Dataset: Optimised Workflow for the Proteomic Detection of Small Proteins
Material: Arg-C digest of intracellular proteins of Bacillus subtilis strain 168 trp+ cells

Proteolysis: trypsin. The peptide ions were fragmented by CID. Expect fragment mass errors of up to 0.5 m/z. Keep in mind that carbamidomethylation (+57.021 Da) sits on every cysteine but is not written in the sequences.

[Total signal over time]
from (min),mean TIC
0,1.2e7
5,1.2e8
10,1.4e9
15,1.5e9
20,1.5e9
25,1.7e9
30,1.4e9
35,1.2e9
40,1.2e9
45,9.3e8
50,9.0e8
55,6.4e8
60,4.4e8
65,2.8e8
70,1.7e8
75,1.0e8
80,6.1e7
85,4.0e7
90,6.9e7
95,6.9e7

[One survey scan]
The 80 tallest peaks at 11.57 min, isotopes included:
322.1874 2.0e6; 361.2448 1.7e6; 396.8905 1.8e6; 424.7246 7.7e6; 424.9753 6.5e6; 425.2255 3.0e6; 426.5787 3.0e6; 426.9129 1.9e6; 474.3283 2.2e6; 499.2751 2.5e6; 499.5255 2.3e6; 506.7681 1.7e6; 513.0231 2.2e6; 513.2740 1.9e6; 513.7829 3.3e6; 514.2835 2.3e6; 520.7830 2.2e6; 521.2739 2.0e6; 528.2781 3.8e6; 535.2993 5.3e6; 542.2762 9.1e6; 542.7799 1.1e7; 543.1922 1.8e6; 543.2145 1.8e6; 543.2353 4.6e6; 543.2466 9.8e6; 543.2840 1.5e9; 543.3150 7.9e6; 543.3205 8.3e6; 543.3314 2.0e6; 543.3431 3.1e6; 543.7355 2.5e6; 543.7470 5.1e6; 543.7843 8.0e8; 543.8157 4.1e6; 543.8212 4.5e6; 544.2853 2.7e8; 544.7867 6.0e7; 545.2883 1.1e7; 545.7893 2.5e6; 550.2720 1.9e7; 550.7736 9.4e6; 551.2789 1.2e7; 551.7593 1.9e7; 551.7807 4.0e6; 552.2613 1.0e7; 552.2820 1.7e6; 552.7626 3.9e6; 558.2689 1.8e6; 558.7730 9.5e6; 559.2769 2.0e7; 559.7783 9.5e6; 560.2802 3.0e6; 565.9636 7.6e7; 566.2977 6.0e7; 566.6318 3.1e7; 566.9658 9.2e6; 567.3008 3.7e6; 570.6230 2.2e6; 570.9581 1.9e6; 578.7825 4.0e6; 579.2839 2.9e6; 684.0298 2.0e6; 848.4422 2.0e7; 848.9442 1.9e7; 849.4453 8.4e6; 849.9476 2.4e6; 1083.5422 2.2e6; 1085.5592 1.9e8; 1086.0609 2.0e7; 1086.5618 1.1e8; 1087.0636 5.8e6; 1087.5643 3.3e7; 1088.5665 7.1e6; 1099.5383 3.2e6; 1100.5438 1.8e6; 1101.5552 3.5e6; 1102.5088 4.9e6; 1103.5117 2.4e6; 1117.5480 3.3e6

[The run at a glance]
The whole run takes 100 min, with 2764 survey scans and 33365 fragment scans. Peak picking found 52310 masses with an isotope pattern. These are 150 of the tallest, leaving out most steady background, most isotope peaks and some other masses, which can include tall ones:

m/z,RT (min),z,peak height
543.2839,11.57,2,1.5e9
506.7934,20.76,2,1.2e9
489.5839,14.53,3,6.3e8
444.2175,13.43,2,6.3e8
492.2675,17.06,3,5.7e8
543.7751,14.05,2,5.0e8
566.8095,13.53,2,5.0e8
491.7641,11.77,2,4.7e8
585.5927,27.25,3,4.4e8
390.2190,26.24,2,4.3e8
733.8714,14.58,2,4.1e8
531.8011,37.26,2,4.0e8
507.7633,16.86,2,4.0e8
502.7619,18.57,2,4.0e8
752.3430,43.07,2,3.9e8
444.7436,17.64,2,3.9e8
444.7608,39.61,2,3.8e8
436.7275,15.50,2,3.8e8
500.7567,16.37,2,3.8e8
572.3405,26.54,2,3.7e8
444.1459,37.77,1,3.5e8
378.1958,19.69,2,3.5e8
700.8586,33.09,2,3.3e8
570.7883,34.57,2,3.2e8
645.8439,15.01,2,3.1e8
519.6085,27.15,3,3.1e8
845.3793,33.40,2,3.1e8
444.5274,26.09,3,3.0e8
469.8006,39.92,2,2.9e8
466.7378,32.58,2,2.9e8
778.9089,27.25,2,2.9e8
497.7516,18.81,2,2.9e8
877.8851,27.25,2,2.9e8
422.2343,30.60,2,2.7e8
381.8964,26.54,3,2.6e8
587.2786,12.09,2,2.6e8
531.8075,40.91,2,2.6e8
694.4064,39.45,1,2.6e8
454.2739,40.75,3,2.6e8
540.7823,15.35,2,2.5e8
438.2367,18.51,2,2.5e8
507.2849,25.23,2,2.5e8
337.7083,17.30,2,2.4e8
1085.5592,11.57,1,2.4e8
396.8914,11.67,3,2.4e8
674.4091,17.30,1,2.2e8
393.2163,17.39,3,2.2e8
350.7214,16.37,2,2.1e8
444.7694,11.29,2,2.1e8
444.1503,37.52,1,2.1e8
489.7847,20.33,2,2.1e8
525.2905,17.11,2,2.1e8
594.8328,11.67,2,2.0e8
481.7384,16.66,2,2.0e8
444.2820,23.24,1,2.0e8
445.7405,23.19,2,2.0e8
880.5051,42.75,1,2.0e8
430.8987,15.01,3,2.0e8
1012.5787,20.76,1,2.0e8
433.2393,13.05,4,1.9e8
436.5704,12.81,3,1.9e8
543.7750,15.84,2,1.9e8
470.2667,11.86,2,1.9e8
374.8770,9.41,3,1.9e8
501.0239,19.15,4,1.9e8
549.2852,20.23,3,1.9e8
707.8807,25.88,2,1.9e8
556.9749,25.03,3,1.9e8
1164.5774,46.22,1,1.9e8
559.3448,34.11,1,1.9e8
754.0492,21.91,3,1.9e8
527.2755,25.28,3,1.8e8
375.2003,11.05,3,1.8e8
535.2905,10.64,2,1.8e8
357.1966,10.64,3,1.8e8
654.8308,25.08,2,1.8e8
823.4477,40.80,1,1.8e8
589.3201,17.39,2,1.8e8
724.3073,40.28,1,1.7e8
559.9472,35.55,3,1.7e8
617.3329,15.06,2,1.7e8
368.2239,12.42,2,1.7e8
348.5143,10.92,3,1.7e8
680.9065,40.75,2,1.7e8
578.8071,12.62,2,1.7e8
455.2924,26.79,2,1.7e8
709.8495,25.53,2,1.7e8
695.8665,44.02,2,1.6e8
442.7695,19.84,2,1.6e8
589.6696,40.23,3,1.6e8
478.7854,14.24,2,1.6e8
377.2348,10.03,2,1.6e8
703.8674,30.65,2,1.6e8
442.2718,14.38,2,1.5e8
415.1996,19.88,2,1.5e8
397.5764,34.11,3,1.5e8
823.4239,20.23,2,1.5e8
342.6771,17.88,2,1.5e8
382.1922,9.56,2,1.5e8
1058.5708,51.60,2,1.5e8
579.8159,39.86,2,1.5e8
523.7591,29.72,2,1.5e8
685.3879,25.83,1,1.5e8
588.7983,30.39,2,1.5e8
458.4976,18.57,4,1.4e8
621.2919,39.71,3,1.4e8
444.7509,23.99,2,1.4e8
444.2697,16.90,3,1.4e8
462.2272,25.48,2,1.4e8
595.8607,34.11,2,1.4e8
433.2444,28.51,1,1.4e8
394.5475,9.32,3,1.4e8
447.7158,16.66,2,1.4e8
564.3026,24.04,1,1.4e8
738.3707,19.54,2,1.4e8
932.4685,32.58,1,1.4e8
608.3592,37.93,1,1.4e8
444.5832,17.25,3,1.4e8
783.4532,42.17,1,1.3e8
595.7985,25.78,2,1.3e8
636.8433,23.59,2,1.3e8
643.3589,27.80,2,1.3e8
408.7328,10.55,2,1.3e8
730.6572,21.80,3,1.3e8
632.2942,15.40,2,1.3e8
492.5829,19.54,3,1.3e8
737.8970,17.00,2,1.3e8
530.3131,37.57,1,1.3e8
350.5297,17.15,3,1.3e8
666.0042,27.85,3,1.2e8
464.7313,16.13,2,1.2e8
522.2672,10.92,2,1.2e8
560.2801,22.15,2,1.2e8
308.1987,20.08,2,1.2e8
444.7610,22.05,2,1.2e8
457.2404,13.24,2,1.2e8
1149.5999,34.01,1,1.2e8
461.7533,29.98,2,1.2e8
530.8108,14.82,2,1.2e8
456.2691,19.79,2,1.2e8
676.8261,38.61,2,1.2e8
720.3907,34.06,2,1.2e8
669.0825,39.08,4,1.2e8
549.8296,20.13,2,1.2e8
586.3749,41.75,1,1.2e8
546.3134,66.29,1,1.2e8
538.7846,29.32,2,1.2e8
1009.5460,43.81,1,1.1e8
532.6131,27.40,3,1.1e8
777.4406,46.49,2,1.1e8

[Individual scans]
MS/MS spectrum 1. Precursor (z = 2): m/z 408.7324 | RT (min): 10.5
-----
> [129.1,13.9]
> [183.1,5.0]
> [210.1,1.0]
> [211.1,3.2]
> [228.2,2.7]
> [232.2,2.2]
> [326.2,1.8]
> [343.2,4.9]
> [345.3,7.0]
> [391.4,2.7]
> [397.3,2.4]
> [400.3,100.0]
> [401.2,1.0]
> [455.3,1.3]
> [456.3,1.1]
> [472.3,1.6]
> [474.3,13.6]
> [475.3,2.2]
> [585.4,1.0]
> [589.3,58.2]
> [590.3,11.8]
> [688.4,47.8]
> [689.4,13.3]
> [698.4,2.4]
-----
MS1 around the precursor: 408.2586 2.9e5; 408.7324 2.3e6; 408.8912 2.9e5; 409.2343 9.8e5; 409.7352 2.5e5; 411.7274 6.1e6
Fragment assignments:
* 232.2 = y2 +GR
* 345.3 = y3 +L
* 474.3 = y4 +E
* 589.3 = y5 +D
* 688.4 = y6 +V
* 228.2 = b2 +KV
* 343.2 = b3 +D
* 472.3 = b4 +E
* 585.4 = b5 +L
* 211.1 = b2-NH3
* 326.2 = b3-NH3
* 455.3 = b4-NH3
* 475.3 = y4 isotope
* 590.3 = y5 isotope
* 689.4 = y6 isotope
Assignment: KVDELGR
Confidence: 99%
From: Transition state regulatory protein AbrB (abrB, P08874) (or a close relative)

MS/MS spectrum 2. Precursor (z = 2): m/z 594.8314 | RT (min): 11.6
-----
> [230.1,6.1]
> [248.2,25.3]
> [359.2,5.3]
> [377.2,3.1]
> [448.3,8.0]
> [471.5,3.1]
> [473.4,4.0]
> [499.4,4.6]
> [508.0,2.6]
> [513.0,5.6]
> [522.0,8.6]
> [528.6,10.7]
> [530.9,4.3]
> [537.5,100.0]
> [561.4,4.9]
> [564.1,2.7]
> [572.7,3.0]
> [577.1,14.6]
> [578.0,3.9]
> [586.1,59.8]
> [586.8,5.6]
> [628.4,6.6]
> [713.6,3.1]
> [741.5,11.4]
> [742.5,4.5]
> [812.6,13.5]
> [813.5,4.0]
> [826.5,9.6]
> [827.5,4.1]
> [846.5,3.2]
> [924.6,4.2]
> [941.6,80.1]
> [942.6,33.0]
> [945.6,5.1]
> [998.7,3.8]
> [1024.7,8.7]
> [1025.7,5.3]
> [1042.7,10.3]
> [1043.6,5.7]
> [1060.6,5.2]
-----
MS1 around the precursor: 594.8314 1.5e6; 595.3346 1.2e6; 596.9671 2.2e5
Fragment assignments:
* 248.2 = y2 +TK
* 377.2 = y3 +E
* 448.3 = y4 +A
* 561.4 = y5 +I
* 846.5 = y7 +RE
* 945.6 = y8 +V
* 473.4 = y8^2+
* 537.5 = y9^2+ +K
* 499.4 = b4
* 628.4 = b5 +E
* 741.5 = b6 +I
* 812.6 = b7 +A
* 941.6 = b8 +E
* 1042.7 = b9 +T
* 522.0 = b9^2+
* 359.2 = y3-H2O
* 528.6 = y9-H2O^2+
* 924.6 = b8-NH3
* 1024.7 = b9-H2O
* 713.6 = a6
* 586.1 = p-H2O^2+
* 742.5 = b6 isotope
* 813.5 = b7 isotope
* 942.6 = b8 isotope
* 1043.6 = b9 isotope
Assignment: DKVREIAETK
Confidence: 99%
From: Large ribosomal subunit protein uL11 (rplK, Q06796)

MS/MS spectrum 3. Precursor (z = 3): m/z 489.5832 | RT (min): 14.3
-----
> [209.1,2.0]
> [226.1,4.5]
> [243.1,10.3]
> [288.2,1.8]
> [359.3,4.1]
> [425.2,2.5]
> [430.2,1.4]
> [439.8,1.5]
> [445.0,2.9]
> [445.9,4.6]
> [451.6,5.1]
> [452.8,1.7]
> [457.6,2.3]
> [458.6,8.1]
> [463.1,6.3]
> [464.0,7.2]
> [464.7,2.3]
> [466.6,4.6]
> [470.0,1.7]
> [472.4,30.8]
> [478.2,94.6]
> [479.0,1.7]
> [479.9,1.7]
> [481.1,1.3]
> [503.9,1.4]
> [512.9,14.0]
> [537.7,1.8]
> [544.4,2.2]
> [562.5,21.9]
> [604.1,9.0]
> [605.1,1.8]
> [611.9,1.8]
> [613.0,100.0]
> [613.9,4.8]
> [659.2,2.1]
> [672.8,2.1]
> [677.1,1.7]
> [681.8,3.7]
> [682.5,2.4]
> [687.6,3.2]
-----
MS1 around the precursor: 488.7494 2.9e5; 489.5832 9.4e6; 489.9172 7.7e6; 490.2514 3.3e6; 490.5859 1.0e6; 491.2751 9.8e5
Fragment assignments:
* 359.3 = y3 +AIR
* 544.4 = y5 +NA
* 659.2 = y6 +D
* 512.9 = y9^2+ +VHE
* 562.5 = y10^2+ +V
* 613.0 = y11^2+ +T
* 243.1 = b2 +NQ
* 604.1 = y11-H2O^2+
* 226.1 = b2-NH3
* 425.2 = b4-H2O
Assignment: NQTVVHEDNAAIR
Confidence: 99%
From: Large ribosomal subunit protein uL30 (rpmD, P19947)

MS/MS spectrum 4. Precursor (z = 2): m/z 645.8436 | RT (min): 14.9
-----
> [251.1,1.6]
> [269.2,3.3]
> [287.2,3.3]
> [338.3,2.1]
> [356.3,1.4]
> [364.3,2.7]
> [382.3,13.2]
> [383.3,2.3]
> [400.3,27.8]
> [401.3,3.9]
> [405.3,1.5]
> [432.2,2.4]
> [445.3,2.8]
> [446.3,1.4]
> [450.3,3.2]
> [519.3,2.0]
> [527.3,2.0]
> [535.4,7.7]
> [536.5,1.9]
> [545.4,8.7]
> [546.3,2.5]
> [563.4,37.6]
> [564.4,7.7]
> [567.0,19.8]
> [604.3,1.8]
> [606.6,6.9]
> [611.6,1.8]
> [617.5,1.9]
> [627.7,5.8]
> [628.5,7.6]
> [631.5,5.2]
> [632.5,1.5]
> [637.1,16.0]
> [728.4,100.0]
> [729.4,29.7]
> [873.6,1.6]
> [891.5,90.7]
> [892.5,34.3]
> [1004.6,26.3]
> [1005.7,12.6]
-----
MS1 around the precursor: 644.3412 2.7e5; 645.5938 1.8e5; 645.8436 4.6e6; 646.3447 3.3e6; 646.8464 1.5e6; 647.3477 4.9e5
Fragment assignments:
* 445.3 = y4
* 631.5 = y6 +GE
* 728.4 = y7 +P
* 891.5 = y8 +Y
* 1004.6 = y9 +I
* 567.0 = y10^2+ +K
* 287.2 = b3 +GTK
* 400.3 = b4 +I
* 563.4 = b5 +Y
* 269.2 = b3-H2O
* 382.3 = b4-H2O
* 545.4 = b5-H2O
* 535.4 = a5
* 637.1 = p-H2O^2+
* 401.3 = b4 isotope
* 564.4 = b5 isotope
* 729.4 = y7 isotope
* 892.5 = y8 isotope
* 1005.7 = y9 isotope
Assignment: GTKIYPGENVGR
Confidence: 99%
From: Large ribosomal subunit protein bL27 (rpmA, P05657)

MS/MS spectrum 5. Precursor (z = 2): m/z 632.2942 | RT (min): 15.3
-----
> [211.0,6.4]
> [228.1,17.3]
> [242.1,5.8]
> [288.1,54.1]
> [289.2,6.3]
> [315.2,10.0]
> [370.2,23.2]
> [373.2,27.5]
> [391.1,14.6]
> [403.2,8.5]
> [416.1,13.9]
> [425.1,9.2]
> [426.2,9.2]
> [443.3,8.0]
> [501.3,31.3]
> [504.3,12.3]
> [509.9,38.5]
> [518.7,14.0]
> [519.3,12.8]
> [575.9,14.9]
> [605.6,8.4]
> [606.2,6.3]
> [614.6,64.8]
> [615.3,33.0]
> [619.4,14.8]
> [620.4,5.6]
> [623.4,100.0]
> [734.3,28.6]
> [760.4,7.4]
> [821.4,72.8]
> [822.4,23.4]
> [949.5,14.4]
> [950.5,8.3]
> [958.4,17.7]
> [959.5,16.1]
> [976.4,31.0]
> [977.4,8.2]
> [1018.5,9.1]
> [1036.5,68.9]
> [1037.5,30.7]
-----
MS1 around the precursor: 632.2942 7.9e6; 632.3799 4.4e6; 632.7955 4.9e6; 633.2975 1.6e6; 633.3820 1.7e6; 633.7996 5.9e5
Fragment assignments:
* 288.1 = y2 +IR
* 403.2 = y3 +D
* 504.3 = y4 +T
* 619.4 = y5 +D
* 734.3 = y6 +D
* 821.4 = y7 +S
* 949.5 = y8 +Q
* 1036.5 = y9 +S
* 518.7 = y9^2+
* 575.9 = y10^2+ +N
* 228.1 = b2 +LN
* 315.2 = b3 +S
* 443.3 = b4 +Q
* 760.4 = b7 +SDD
* 976.4 = b9 +TD
* 1018.5 = y9-H2O
* 509.9 = y9-H2O^2+
* 211.0 = b2-NH3
* 425.1 = b4-H2O
* 426.2 = b4-NH3
* 958.4 = b9-H2O
* 623.4 = p-H2O^2+
* 620.4 = y5 isotope
* 822.4 = y7 isotope
* 950.5 = y8 isotope
* 977.4 = b9 isotope
* 1037.5 = y9 isotope
Assignment: LNSQSDDTDIR
Confidence: 99%
From: ATP synthase epsilon chain (atpC, P37812)

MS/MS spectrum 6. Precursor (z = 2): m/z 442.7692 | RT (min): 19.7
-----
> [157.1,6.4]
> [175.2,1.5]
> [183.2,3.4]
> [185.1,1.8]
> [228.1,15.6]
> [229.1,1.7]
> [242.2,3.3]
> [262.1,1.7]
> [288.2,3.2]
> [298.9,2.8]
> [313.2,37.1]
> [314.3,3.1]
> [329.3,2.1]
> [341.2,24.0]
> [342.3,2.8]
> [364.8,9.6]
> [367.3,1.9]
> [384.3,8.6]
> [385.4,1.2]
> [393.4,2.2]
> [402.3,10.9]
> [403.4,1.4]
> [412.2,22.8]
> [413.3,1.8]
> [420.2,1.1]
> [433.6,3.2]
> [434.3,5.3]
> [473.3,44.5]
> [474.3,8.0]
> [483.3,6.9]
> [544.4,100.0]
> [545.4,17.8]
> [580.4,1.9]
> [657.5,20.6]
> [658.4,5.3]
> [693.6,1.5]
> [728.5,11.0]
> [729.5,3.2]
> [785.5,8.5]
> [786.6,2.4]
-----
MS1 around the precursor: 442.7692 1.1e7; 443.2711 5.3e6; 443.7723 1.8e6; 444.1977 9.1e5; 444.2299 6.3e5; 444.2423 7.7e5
Fragment assignments:
* 288.2 = y2 +IR
* 402.3 = y3 +N
* 473.3 = y4 +A
* 544.4 = y5 +A
* 657.5 = y6 +I
* 329.3 = y6^2+
* 728.5 = y7 +A
* 364.8 = y7^2+
* 785.5 = y8 +G
* 393.4 = y8^2+
* 157.1 = b2 +VG
* 228.1 = b3 +A
* 341.2 = b4 +I
* 412.2 = b5 +A
* 483.3 = b6 +A
* 313.2 = a4
* 384.3 = y3-H2O or a5
* 403.4 = y3 isotope
* 413.3 = b5 isotope
* 474.3 = y4 isotope
* 545.4 = y5 isotope
* 658.4 = y6 isotope
* 729.5 = y7 isotope
* 786.6 = y8 isotope
Assignment: VGAIAANIR
Confidence: 99%
From: Large ribosomal subunit protein uL6 (rplF, P46898)

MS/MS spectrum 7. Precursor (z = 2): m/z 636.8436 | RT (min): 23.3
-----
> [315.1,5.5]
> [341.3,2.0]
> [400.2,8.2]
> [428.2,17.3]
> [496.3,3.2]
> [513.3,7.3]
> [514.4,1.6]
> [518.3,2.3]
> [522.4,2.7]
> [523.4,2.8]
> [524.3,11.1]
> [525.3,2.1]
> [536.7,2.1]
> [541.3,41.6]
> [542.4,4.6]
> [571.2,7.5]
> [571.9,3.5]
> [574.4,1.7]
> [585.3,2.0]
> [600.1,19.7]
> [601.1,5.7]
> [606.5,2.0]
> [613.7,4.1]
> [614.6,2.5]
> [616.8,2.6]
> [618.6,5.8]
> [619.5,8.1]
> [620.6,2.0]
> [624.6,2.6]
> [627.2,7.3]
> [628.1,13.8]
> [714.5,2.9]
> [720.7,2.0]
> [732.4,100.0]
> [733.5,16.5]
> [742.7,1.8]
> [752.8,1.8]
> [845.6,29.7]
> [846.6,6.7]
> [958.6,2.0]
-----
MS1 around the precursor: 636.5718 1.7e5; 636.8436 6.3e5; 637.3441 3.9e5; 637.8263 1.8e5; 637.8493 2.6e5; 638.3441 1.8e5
Fragment assignments:
* 518.3 = y4
* 619.5 = y5 +T
* 732.4 = y6 +I
* 845.6 = y7 +I
* 958.6 = y8 +L
* 315.1 = b4
* 428.2 = b5 +L
* 541.3 = b6 +I
* 714.5 = y6-H2O
* 523.4 = b6-H2O
* 524.3 = b6-NH3
* 400.2 = a5
* 513.3 = a6
* 628.1 = p-H2O^2+
* 525.3 = b6-NH3 isotope
* 542.4 = b6 isotope
* 620.6 = y5 isotope
* 733.5 = y6 isotope
* 846.6 = y7 isotope
Assignment: AGADLIITYHAK
Confidence: 99%
From: Delta-aminolevulinic acid dehydratase (hemB, P30950)

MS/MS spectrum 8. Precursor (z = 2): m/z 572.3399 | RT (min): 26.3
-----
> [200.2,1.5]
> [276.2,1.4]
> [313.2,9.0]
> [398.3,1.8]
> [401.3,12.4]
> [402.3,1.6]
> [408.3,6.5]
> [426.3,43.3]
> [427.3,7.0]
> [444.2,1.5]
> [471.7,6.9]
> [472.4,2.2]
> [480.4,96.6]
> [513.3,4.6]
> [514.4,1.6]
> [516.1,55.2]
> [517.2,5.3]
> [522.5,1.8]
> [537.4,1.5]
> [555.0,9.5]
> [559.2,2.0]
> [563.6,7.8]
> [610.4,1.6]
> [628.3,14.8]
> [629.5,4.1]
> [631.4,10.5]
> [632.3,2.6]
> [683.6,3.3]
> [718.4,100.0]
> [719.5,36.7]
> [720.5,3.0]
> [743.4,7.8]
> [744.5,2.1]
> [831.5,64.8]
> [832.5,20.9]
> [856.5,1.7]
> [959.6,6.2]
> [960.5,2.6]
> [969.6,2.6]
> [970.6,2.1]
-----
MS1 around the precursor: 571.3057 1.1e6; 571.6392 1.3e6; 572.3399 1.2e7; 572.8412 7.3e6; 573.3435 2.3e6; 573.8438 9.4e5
Fragment assignments:
* 401.3 = y3 +IIR
* 631.4 = y5 +DD
* 718.4 = y6 +S
* 831.5 = y7 +I
* 959.6 = y8 +K
* 480.4 = y8^2+
* 516.1 = y9^2+ +A
* 313.2 = b3 +LAK
* 426.3 = b4 +I
* 513.3 = b5 +S
* 628.3 = b6 +D
* 743.4 = b7 +D
* 856.5 = b8 +I
* 969.6 = b9 +I
* 408.3 = b4-H2O
* 610.4 = b6-H2O
* 402.3 = y3 isotope
* 427.3 = b4 isotope
* 514.4 = b5 isotope
* 629.5 = b6 isotope
* 632.3 = y5 isotope
* 719.5 = y6 isotope
* 744.5 = b7 isotope
* 832.5 = y7 isotope
* 960.5 = y8 isotope
Assignment: LAKISDDIIR
Confidence: 99%
From: Small ribosomal subunit protein bS6 (rpsF, P21468)

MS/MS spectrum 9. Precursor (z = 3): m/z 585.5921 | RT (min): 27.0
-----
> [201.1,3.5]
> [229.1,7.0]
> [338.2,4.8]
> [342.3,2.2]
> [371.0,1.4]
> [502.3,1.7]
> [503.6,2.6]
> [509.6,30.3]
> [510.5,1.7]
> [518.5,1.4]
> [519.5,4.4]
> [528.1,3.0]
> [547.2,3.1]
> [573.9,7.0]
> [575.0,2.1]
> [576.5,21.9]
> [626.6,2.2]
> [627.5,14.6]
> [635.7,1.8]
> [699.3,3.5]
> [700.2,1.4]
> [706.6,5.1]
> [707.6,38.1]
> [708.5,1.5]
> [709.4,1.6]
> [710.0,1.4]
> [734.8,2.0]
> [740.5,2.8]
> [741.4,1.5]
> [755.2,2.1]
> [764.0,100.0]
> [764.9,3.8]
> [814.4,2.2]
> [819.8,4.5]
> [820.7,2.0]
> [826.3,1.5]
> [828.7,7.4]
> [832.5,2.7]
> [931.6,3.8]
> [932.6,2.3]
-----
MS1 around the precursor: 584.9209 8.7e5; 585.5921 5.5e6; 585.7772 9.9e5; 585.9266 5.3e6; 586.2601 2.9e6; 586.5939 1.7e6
Fragment assignments:
* 740.5 = y6
* 519.5 = y8^2+ +CH
* 627.5 = y10^2+ +SE
* 707.6 = y11^2+ +C
* 764.0 = y12^2+ +I
* 509.6 = y12^3+
* 828.7 = y13^2+ +E
* 229.1 = b2 +VE
* 342.3 = b3 +I
* 502.3 = b4 +C
* 201.1 = a2
* 741.4 = y6 isotope
Assignment: VEICSECHPFYTGR
Confidence: 90%
From: Large ribosomal subunit protein bL31 (rpmE, Q03223)

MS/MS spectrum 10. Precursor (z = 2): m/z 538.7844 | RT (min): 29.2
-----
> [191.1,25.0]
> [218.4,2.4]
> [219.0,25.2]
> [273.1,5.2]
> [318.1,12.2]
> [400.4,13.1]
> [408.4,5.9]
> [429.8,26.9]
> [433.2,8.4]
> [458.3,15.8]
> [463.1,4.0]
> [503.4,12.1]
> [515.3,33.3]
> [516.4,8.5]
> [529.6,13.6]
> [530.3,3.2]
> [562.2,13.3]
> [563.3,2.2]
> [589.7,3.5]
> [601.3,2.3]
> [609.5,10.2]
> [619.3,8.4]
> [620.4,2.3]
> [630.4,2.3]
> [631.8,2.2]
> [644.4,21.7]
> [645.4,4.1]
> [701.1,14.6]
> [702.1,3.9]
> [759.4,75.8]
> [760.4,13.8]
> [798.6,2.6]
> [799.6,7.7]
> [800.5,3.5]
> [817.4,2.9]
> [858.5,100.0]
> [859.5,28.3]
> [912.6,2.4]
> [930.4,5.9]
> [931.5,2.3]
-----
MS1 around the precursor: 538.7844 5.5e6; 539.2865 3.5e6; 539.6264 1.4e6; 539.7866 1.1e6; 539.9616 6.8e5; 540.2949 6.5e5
Fragment assignments:
* 458.3 = y4
* 515.3 = y5 +G
* 644.4 = y6 +E
* 759.4 = y7 +D
* 858.5 = y8 +V
* 429.8 = y8^2+
* 503.4 = y9^2+ +F
* 219.0 = b2 +AF
* 318.1 = b3 +V
* 433.2 = b4 +D
* 562.2 = b5 +E
* 619.3 = b6 +G
* 817.4 = b8 +PT
* 930.4 = b9 +L
* 601.3 = b6-H2O
* 191.1 = a2
* 529.6 = p-H2O^2+
* 516.4 = y5 isotope
* 563.3 = b5 isotope
* 620.4 = b6 isotope
* 645.4 = y6 isotope
* 760.4 = y7 isotope
* 859.5 = y8 isotope
* 931.5 = b9 isotope
Assignment: AFVDEGPTLK
Confidence: 99%
From: Large ribosomal subunit protein uL22 (rplV, P42060)

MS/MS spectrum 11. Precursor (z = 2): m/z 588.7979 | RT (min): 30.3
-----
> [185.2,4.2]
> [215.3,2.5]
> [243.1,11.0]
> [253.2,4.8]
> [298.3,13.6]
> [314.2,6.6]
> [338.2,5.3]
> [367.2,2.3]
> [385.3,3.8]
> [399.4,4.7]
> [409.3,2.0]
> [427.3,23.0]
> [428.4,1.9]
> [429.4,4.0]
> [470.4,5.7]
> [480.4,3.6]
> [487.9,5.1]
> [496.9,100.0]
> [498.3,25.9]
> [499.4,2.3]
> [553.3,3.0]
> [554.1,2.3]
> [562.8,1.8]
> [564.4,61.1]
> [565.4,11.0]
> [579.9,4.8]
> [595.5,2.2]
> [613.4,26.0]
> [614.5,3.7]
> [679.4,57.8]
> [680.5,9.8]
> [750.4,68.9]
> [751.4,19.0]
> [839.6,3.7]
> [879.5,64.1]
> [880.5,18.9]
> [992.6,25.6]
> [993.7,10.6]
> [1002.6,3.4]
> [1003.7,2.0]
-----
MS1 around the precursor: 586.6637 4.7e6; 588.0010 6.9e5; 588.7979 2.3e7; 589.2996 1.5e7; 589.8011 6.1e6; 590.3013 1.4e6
Fragment assignments:
* 338.2 = y2 +YR
* 564.4 = y4 +PE
* 679.4 = y5 +D
* 750.4 = y6 +A
* 879.5 = y7 +E
* 992.6 = y8 +L
* 496.9 = y8^2+
* 553.3 = y9^2+ +L
* 185.2 = b2 +AL
* 298.3 = b3 +L
* 427.3 = b4 +E
* 498.3 = b5 +A
* 613.4 = b6 +D
* 839.6 = b8 +PE
* 1002.6 = b9 +Y
* 409.3 = b4-H2O
* 480.4 = b5-H2O
* 399.4 = a4
* 470.4 = a5
* 579.9 = p-H2O^2+
* 428.4 = b4 isotope
* 499.4 = b5 isotope
* 565.4 = y4 isotope
* 614.5 = b6 isotope
* 680.5 = y5 isotope
* 751.4 = y6 isotope
* 880.5 = y7 isotope
* 993.7 = y8 isotope
* 1003.7 = b9 isotope
Assignment: ALLEADPEYR
Confidence: 99%
From: Small ribosomal subunit protein uS9 (rpsI, P21470)

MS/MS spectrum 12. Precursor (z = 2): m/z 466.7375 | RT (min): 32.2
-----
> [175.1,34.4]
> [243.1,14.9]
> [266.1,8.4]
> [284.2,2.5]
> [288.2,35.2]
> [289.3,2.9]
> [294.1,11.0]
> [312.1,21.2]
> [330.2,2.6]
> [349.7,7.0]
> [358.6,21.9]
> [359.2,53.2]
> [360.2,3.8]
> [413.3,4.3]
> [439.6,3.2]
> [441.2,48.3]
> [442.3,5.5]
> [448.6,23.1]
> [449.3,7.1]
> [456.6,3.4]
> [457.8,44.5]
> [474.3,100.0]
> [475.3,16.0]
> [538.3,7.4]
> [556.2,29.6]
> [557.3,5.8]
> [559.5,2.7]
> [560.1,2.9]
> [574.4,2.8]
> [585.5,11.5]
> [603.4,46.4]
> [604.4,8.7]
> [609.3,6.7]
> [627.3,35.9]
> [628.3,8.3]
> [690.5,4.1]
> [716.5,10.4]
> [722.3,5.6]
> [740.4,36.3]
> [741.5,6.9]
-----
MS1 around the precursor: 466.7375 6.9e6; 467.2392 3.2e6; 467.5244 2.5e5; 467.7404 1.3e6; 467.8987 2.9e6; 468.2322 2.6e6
Fragment assignments:
* 175.1 = y1 +R
* 288.2 = y2 +L
* 359.2 = y3 +A
* 474.3 = y4 +D
* 603.4 = y5 +E
* 716.5 = y6 +L
* 358.6 = y6^2+
* 330.2 = b3 +ESL
* 574.4 = b5 +ED
* 312.1 = b3-H2O
* 441.2 = b4-H2O
* 556.2 = b5-H2O
* 627.3 = b6-H2O
* 740.4 = b7-H2O
* 457.8 = p-H2O^2+
* 360.2 = y3 isotope
* 442.3 = b4-H2O isotope
* 475.3 = y4 isotope
* 557.3 = b5-H2O isotope
* 604.4 = y5 isotope
* 628.3 = b6-H2O isotope
* 741.5 = b7-H2O isotope
Assignment: ESLEDALR
Confidence: 99%
From: Small ribosomal subunit protein bS21 (rpsU, P21478)

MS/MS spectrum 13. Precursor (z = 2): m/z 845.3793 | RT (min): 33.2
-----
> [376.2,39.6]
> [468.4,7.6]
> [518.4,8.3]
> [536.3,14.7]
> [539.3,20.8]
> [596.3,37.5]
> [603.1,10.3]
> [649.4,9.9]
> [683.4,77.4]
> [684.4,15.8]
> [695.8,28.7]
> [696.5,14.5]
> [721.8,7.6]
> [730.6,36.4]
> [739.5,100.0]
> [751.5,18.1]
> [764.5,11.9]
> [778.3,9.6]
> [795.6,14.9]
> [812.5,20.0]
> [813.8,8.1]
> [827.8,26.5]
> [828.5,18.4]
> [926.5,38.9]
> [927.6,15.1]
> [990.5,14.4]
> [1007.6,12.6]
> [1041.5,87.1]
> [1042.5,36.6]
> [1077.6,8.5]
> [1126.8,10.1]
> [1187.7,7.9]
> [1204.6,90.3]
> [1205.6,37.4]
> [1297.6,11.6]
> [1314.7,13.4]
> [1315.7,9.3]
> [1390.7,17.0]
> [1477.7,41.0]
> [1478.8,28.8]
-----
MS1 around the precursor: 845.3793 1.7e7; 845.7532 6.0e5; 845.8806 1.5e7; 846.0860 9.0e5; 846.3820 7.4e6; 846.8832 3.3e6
Fragment assignments:
* 376.2 = y3 +SNR
* 539.3 = y4 +Y
* 596.3 = y5 +G
* 683.4 = y6 +S
* 812.5 = y7 +E
* 926.5 = y8 +N
* 1041.5 = y9 +D
* 1204.6 = y10 +Y
* 603.1 = y10^2+
* 1390.7 = y11 +W
* 695.8 = y11^2+
* 1477.7 = y12 +S
* 739.5 = y12^2+
* 649.4 = b5
* 764.5 = b6 +D
* 1007.6 = b8 +NE
* 1314.7 = b11 +SGY
* 1187.7 = y10-NH3
* 468.4 = b4-H2O
* 990.5 = b8-NH3
* 1077.6 = b9-NH3
* 1297.6 = b11-NH3
* 684.4 = y6 isotope
* 927.6 = y8 isotope
* 1042.5 = y9 isotope
* 1205.6 = y10 isotope
* 1315.7 = b11 isotope
* 1478.8 = y12 isotope
Assignment: VISWYDNESGYSNR
Confidence: 99%
From: Glyceraldehyde-3-phosphate dehydrogenase 1 (gapA, P09124)

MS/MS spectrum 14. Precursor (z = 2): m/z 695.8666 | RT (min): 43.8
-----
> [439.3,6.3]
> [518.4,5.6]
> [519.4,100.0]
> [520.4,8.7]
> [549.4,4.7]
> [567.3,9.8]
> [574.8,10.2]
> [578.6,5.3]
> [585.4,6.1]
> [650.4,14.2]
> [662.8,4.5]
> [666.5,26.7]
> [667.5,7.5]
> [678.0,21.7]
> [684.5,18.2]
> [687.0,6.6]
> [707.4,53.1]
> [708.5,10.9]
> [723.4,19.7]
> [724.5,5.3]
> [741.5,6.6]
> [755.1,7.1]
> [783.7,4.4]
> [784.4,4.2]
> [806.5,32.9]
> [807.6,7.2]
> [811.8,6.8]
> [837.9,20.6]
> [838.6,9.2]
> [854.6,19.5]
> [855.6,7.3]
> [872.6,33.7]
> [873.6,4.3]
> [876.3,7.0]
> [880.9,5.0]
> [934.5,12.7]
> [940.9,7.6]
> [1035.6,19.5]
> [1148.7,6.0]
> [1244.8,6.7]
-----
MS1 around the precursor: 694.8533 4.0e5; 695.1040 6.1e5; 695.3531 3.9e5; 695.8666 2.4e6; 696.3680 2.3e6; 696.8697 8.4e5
Fragment assignments:
* 519.4 = y4
* 650.4 = y5 +M
* 707.4 = y6 +G
* 806.5 = y7 +V
* 934.5 = y8 +Q
* 1035.6 = y9 +T
* 518.4 = y9^2+
* 1148.7 = y10 +L
* 574.8 = y10^2+
* 585.4 = b5
* 684.5 = b6 +V
* 741.5 = b7 +G
* 872.6 = b8 +M
* 439.3 = b4-H2O
* 567.3 = b5-H2O
* 666.5 = b6-H2O
* 723.4 = b7-H2O
* 854.6 = b8-H2O
* 687.0 = p-H2O^2+
* 520.4 = y4 isotope
* 708.5 = y6 isotope
* 807.6 = y7 isotope
* 873.6 = b8 isotope
Assignment: ELLTQVGMPFQK
Confidence: 99%
From: Large ribosomal subunit protein uL5 (rplE, P12877)

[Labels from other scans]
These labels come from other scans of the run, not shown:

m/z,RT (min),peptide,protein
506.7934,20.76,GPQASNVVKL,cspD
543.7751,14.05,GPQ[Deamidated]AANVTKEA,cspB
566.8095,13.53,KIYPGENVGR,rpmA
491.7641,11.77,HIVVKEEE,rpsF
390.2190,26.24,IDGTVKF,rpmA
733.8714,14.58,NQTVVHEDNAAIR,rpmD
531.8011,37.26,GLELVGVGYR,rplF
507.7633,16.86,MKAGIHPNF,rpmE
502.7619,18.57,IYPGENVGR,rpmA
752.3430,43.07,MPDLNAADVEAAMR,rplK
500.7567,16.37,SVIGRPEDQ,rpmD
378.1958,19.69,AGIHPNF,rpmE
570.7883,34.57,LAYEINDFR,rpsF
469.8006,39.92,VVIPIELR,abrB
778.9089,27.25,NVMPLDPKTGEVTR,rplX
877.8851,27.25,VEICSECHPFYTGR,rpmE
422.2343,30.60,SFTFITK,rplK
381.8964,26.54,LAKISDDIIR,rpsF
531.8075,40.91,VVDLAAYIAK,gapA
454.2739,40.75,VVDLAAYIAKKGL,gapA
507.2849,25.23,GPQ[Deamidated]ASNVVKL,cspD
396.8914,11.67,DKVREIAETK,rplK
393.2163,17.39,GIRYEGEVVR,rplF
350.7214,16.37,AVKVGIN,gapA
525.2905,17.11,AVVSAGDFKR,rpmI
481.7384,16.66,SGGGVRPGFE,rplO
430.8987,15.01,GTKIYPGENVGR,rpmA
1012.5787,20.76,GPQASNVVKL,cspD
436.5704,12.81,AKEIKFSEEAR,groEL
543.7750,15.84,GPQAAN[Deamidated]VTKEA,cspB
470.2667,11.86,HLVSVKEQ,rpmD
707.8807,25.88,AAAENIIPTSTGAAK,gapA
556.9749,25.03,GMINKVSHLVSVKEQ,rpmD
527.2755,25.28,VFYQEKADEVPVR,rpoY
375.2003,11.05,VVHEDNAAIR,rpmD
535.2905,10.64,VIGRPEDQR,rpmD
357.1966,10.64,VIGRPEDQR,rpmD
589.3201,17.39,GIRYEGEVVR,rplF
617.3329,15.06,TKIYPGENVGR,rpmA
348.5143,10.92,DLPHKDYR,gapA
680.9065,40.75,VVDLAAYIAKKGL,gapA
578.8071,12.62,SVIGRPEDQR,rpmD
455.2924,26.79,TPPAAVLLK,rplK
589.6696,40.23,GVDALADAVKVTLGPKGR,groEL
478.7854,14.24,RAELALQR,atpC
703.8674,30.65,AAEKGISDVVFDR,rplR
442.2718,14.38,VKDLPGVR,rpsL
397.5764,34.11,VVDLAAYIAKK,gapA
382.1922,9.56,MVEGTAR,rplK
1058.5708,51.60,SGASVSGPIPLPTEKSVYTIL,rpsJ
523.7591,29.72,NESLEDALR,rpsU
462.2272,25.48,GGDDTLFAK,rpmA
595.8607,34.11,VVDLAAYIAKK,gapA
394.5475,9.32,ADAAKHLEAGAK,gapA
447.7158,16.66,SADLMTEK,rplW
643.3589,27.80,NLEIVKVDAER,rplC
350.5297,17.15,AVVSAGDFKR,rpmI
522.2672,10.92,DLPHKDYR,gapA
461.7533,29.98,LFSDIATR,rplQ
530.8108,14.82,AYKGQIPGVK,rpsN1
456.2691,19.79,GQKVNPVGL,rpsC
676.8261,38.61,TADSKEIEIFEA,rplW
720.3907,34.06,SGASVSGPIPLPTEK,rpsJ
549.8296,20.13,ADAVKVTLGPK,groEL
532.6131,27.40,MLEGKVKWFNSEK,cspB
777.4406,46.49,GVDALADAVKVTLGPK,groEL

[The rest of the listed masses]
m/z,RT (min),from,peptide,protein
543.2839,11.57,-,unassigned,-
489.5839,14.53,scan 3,NQTVVHEDNAAIR,rpmD
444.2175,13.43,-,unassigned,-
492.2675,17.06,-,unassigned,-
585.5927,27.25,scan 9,VEICSECHPFYTGR,rpmE
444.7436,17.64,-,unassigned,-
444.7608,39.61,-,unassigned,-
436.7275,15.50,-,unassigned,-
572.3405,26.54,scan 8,LAKISDDIIR,rpsF
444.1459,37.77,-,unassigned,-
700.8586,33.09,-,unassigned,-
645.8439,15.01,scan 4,GTKIYPGENVGR,rpmA
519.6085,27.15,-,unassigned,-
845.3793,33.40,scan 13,VISWYDNESGYSNR,gapA
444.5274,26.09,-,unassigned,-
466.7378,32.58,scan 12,ESLEDALR,rpsU
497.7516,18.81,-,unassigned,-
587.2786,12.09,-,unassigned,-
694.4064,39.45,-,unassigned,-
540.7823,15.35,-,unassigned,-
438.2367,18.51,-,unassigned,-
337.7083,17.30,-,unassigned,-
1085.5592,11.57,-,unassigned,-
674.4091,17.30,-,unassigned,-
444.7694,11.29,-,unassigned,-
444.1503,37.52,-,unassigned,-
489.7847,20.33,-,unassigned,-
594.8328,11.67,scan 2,DKVREIAETK,rplK
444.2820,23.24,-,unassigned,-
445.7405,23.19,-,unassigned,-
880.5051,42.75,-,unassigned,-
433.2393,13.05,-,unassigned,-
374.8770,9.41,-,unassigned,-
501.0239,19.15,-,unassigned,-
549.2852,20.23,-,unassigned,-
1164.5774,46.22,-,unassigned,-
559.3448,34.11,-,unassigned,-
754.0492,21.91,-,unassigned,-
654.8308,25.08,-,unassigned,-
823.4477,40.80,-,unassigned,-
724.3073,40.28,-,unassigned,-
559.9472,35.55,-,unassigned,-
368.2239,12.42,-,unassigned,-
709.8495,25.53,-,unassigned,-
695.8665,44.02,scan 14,ELLTQVGMPFQK,rplE
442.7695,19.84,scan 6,VGAIAANIR,rplF
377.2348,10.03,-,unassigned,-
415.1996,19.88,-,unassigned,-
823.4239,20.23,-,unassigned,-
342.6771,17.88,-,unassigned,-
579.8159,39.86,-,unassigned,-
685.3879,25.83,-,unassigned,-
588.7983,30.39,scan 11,ALLEADPEYR,rpsI
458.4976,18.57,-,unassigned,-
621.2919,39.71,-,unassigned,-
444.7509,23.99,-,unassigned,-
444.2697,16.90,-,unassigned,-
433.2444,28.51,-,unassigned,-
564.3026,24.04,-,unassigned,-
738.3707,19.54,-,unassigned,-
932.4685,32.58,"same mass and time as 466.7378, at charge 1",ESLEDALR,rpsU
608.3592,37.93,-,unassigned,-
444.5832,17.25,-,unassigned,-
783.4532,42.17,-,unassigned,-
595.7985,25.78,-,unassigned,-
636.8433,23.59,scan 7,AGADLIITYHAK,hemB
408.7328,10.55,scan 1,KVDELGR,abrB (or a close relative)
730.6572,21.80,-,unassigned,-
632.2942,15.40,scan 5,LNSQSDDTDIR,atpC
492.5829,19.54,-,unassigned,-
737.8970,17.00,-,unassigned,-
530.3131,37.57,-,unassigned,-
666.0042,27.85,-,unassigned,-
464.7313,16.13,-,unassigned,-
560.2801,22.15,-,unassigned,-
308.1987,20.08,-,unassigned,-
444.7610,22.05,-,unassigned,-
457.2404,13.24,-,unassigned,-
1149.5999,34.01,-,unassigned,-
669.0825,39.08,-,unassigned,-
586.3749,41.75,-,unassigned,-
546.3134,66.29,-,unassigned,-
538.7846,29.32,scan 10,AFVDEGPTLK,rplV
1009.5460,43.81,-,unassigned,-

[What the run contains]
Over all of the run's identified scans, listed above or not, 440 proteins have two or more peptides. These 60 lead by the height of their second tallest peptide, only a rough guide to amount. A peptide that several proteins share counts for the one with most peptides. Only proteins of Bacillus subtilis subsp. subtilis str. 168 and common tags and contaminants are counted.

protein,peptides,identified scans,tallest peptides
"Large ribosomal subunit protein bL27 (rpmA, P05657)",27,83,5.0e8 4.3e8 4.0e8
"Large ribosomal subunit protein bL31 (rpmE, Q03223)",23,44,4.4e8 4.0e8 3.5e8
"Large ribosomal subunit protein uL30 (rpmD, P19947)",37,86,6.3e8 3.8e8 2.1e8
"Small ribosomal subunit protein bS6 (rpsF, P21468)",23,161,4.7e8 3.7e8 3.2e8
"Large ribosomal subunit protein uL11 (rplK, Q06796)",37,115,3.9e8 2.7e8 2.4e8
"Glyceraldehyde-3-phosphate dehydrogenase 1 (gapA, P09124)",99,337,3.1e8 2.6e8 2.6e8
"Large ribosomal subunit protein uL6 (rplF, P46898)",83,318,4.0e8 2.2e8 1.6e8
"Chaperonin GroEL (groEL, P28598)",59,142,1.9e8 1.6e8 1.2e8
"Small ribosomal subunit protein uS10 (rpsJ, P21471)",36,106,5.0e8 1.5e8 1.2e8
"Small ribosomal subunit protein bS21 (rpsU, P21478)",5,7,2.9e8 1.5e8 4.5e7
"Transition state regulatory protein AbrB (abrB, P08874)",30,119,2.9e8 1.3e8 4.9e7
"ATP synthase epsilon chain (atpC, P37812)",17,56,1.6e8 1.3e8 8.0e7
"Large ribosomal subunit protein uL23 (rplW, P42924)",26,50,1.4e8 1.2e8 1.0e8
"Cold shock protein CspB (cspB, P32081)",13,45,5.0e8 1.1e8 5.5e7
"Large ribosomal subunit protein bL35 (rpmI, P55874)",3,5,2.1e8 1.0e8 5.1e7
"Elongation factor Tu (tuf, P33166)",58,129,1.1e8 9.7e7 7.8e7
"Large ribosomal subunit protein bL17 (rplQ, P20277)",36,53,1.2e8 9.5e7 5.9e7
"Large ribosomal subunit protein uL22 (rplV, P42060)",32,38,1.2e8 8.9e7 6.0e7
"Large ribosomal subunit protein uL10 (rplJ, P42923)",25,46,8.3e7 8.0e7 6.9e7
"Large ribosomal subunit protein uL24 (rplX, P0CI78)",35,68,2.9e8 7.8e7 6.8e7
"Large ribosomal subunit protein uL16 (rplP, P14577)",14,21,9.3e7 7.6e7 4.2e7
"Large ribosomal subunit protein uL18 (rplR, P46899)",19,25,1.6e8 7.4e7 5.7e7
"Enolase (eno, P37869)",27,82,7.3e7 7.3e7 5.7e7
"Large ribosomal subunit protein uL3 (rplC, P42920)",36,77,1.3e8 7.0e7 3.5e7
"Small ribosomal subunit protein uS12 (rpsL, P21472)",15,18,1.5e8 6.2e7 4.3e7
"Putative septation protein SpoVG (spoVG, P28015)",9,29,9.3e7 5.7e7 5.0e7
"DNA-directed RNA polymerase subunit epsilon (rpoY, O31718)",6,18,1.8e8 5.5e7 4.6e7
"Large ribosomal subunit protein uL15 (rplO, P19946)",26,32,2.0e8 5.4e7 3.2e7
"Lactate utilization protein C (lutC, O32259)",15,24,1.1e8 5.0e7 2.6e7
"Small ribosomal subunit protein uS8 (rpsH, P12879)",23,48,8.2e7 4.3e7 1.7e7
"Large ribosomal subunit protein uL14 (rplN, P12875)",27,39,8.3e7 4.3e7 4.1e7
"Small ribosomal subunit protein bS16 (rpsP, P21474)",24,31,9.9e7 4.3e7 3.4e7
"Large ribosomal subunit protein bL33A (rpmGA, P56849)",6,9,7.5e7 4.3e7 4.0e7
"Cold shock protein CspD (cspD, P51777)",8,28,1.2e9 4.2e7 7.3e6
"Translation initiation factor IF-1 (infA, P20458)",6,32,1.1e8 4.1e7 4.6e6
"Putative nitrogen fixation protein YutI (yutI, O32119)",9,21,4.4e7 4.1e7 2.3e7
"Small ribosomal subunit protein uS14B (rpsN1, P12878)",3,5,1.2e8 4.1e7 1.5e6
"Lactate utilization protein B (lutB, O07021)",31,72,6.7e7 3.9e7 3.7e7
"DNA-binding protein HU 1 (hbs, P08821)",24,35,4.0e7 3.9e7 1.7e7
"Small, acid-soluble spore protein B (sspB, P04832)",7,31,4.5e7 3.8e7 4.3e6
"Large ribosomal subunit protein uL29 (rpmC, P12873)",12,18,4.8e7 3.8e7 2.8e7
"Small ribosomal subunit protein uS19 (rpsS, P21476)",23,33,7.5e7 3.7e7 1.7e7
"Ribosome-recycling factor (frr, P81101)",19,30,4.7e7 3.7e7 1.2e7
"Acireductone dioxygenase (mtnD, O31669)",9,27,5.2e7 3.6e7 3.6e6
"Glutamine synthetase (glnA, P12425)",29,80,7.5e7 3.5e7 3.3e7
"Large ribosomal subunit protein bL32 (rpmF, O34687)",18,44,5.8e7 3.4e7 2.7e7
"Small ribosomal subunit protein bS20 (rpsT, P21477)",25,42,7.1e7 3.4e7 3.1e7
"Pyruvate dehydrogenase E1 component subunit beta (pdhB, P21882)",13,28,5.2e7 3.4e7 2.4e7
"Small ribosomal subunit protein uS7 (rpsG, P21469)",28,50,6.0e7 3.3e7 3.2e7
"Uncharacterized protein YkuJ (ykuJ, O34588)",4,10,3.5e7 3.3e7 7.2e6
"Enoyl-[acyl-carrier-protein] reductase [NADH] FabI (fabI, P54616)",11,18,3.9e7 3.2e7 1.2e7
"Trigger factor (tig, P80698)",18,31,3.7e7 3.1e7 1.1e7
"Small ribosomal subunit protein uS11 (rpsK, P04969)",26,34,3.6e7 3.0e7 2.6e7
"Large ribosomal subunit protein uL5 (rplE, P12877)",29,108,1.6e8 2.9e7 1.2e7
"DNA-directed RNA polymerase subunit omega (rpoZ, O35011)",22,35,8.5e7 2.9e7 2.3e7
"Aspartate-semialdehyde dehydrogenase (asd, Q04797)",10,25,3.6e7 2.9e7 2.0e7
"Thiazole synthase (thiG, O31618)",20,41,8.5e7 2.8e7 2.4e7
"Flagellin (hag, P02968)",36,65,6.9e7 2.6e7 2.1e7
"Small ribosomal subunit protein uS9 (rpsI, P21470)",8,9,1.5e8 2.6e7 2.4e7
"Pyruvate kinase (pyk, P80885)",22,40,4.3e7 2.5e7 2.2e7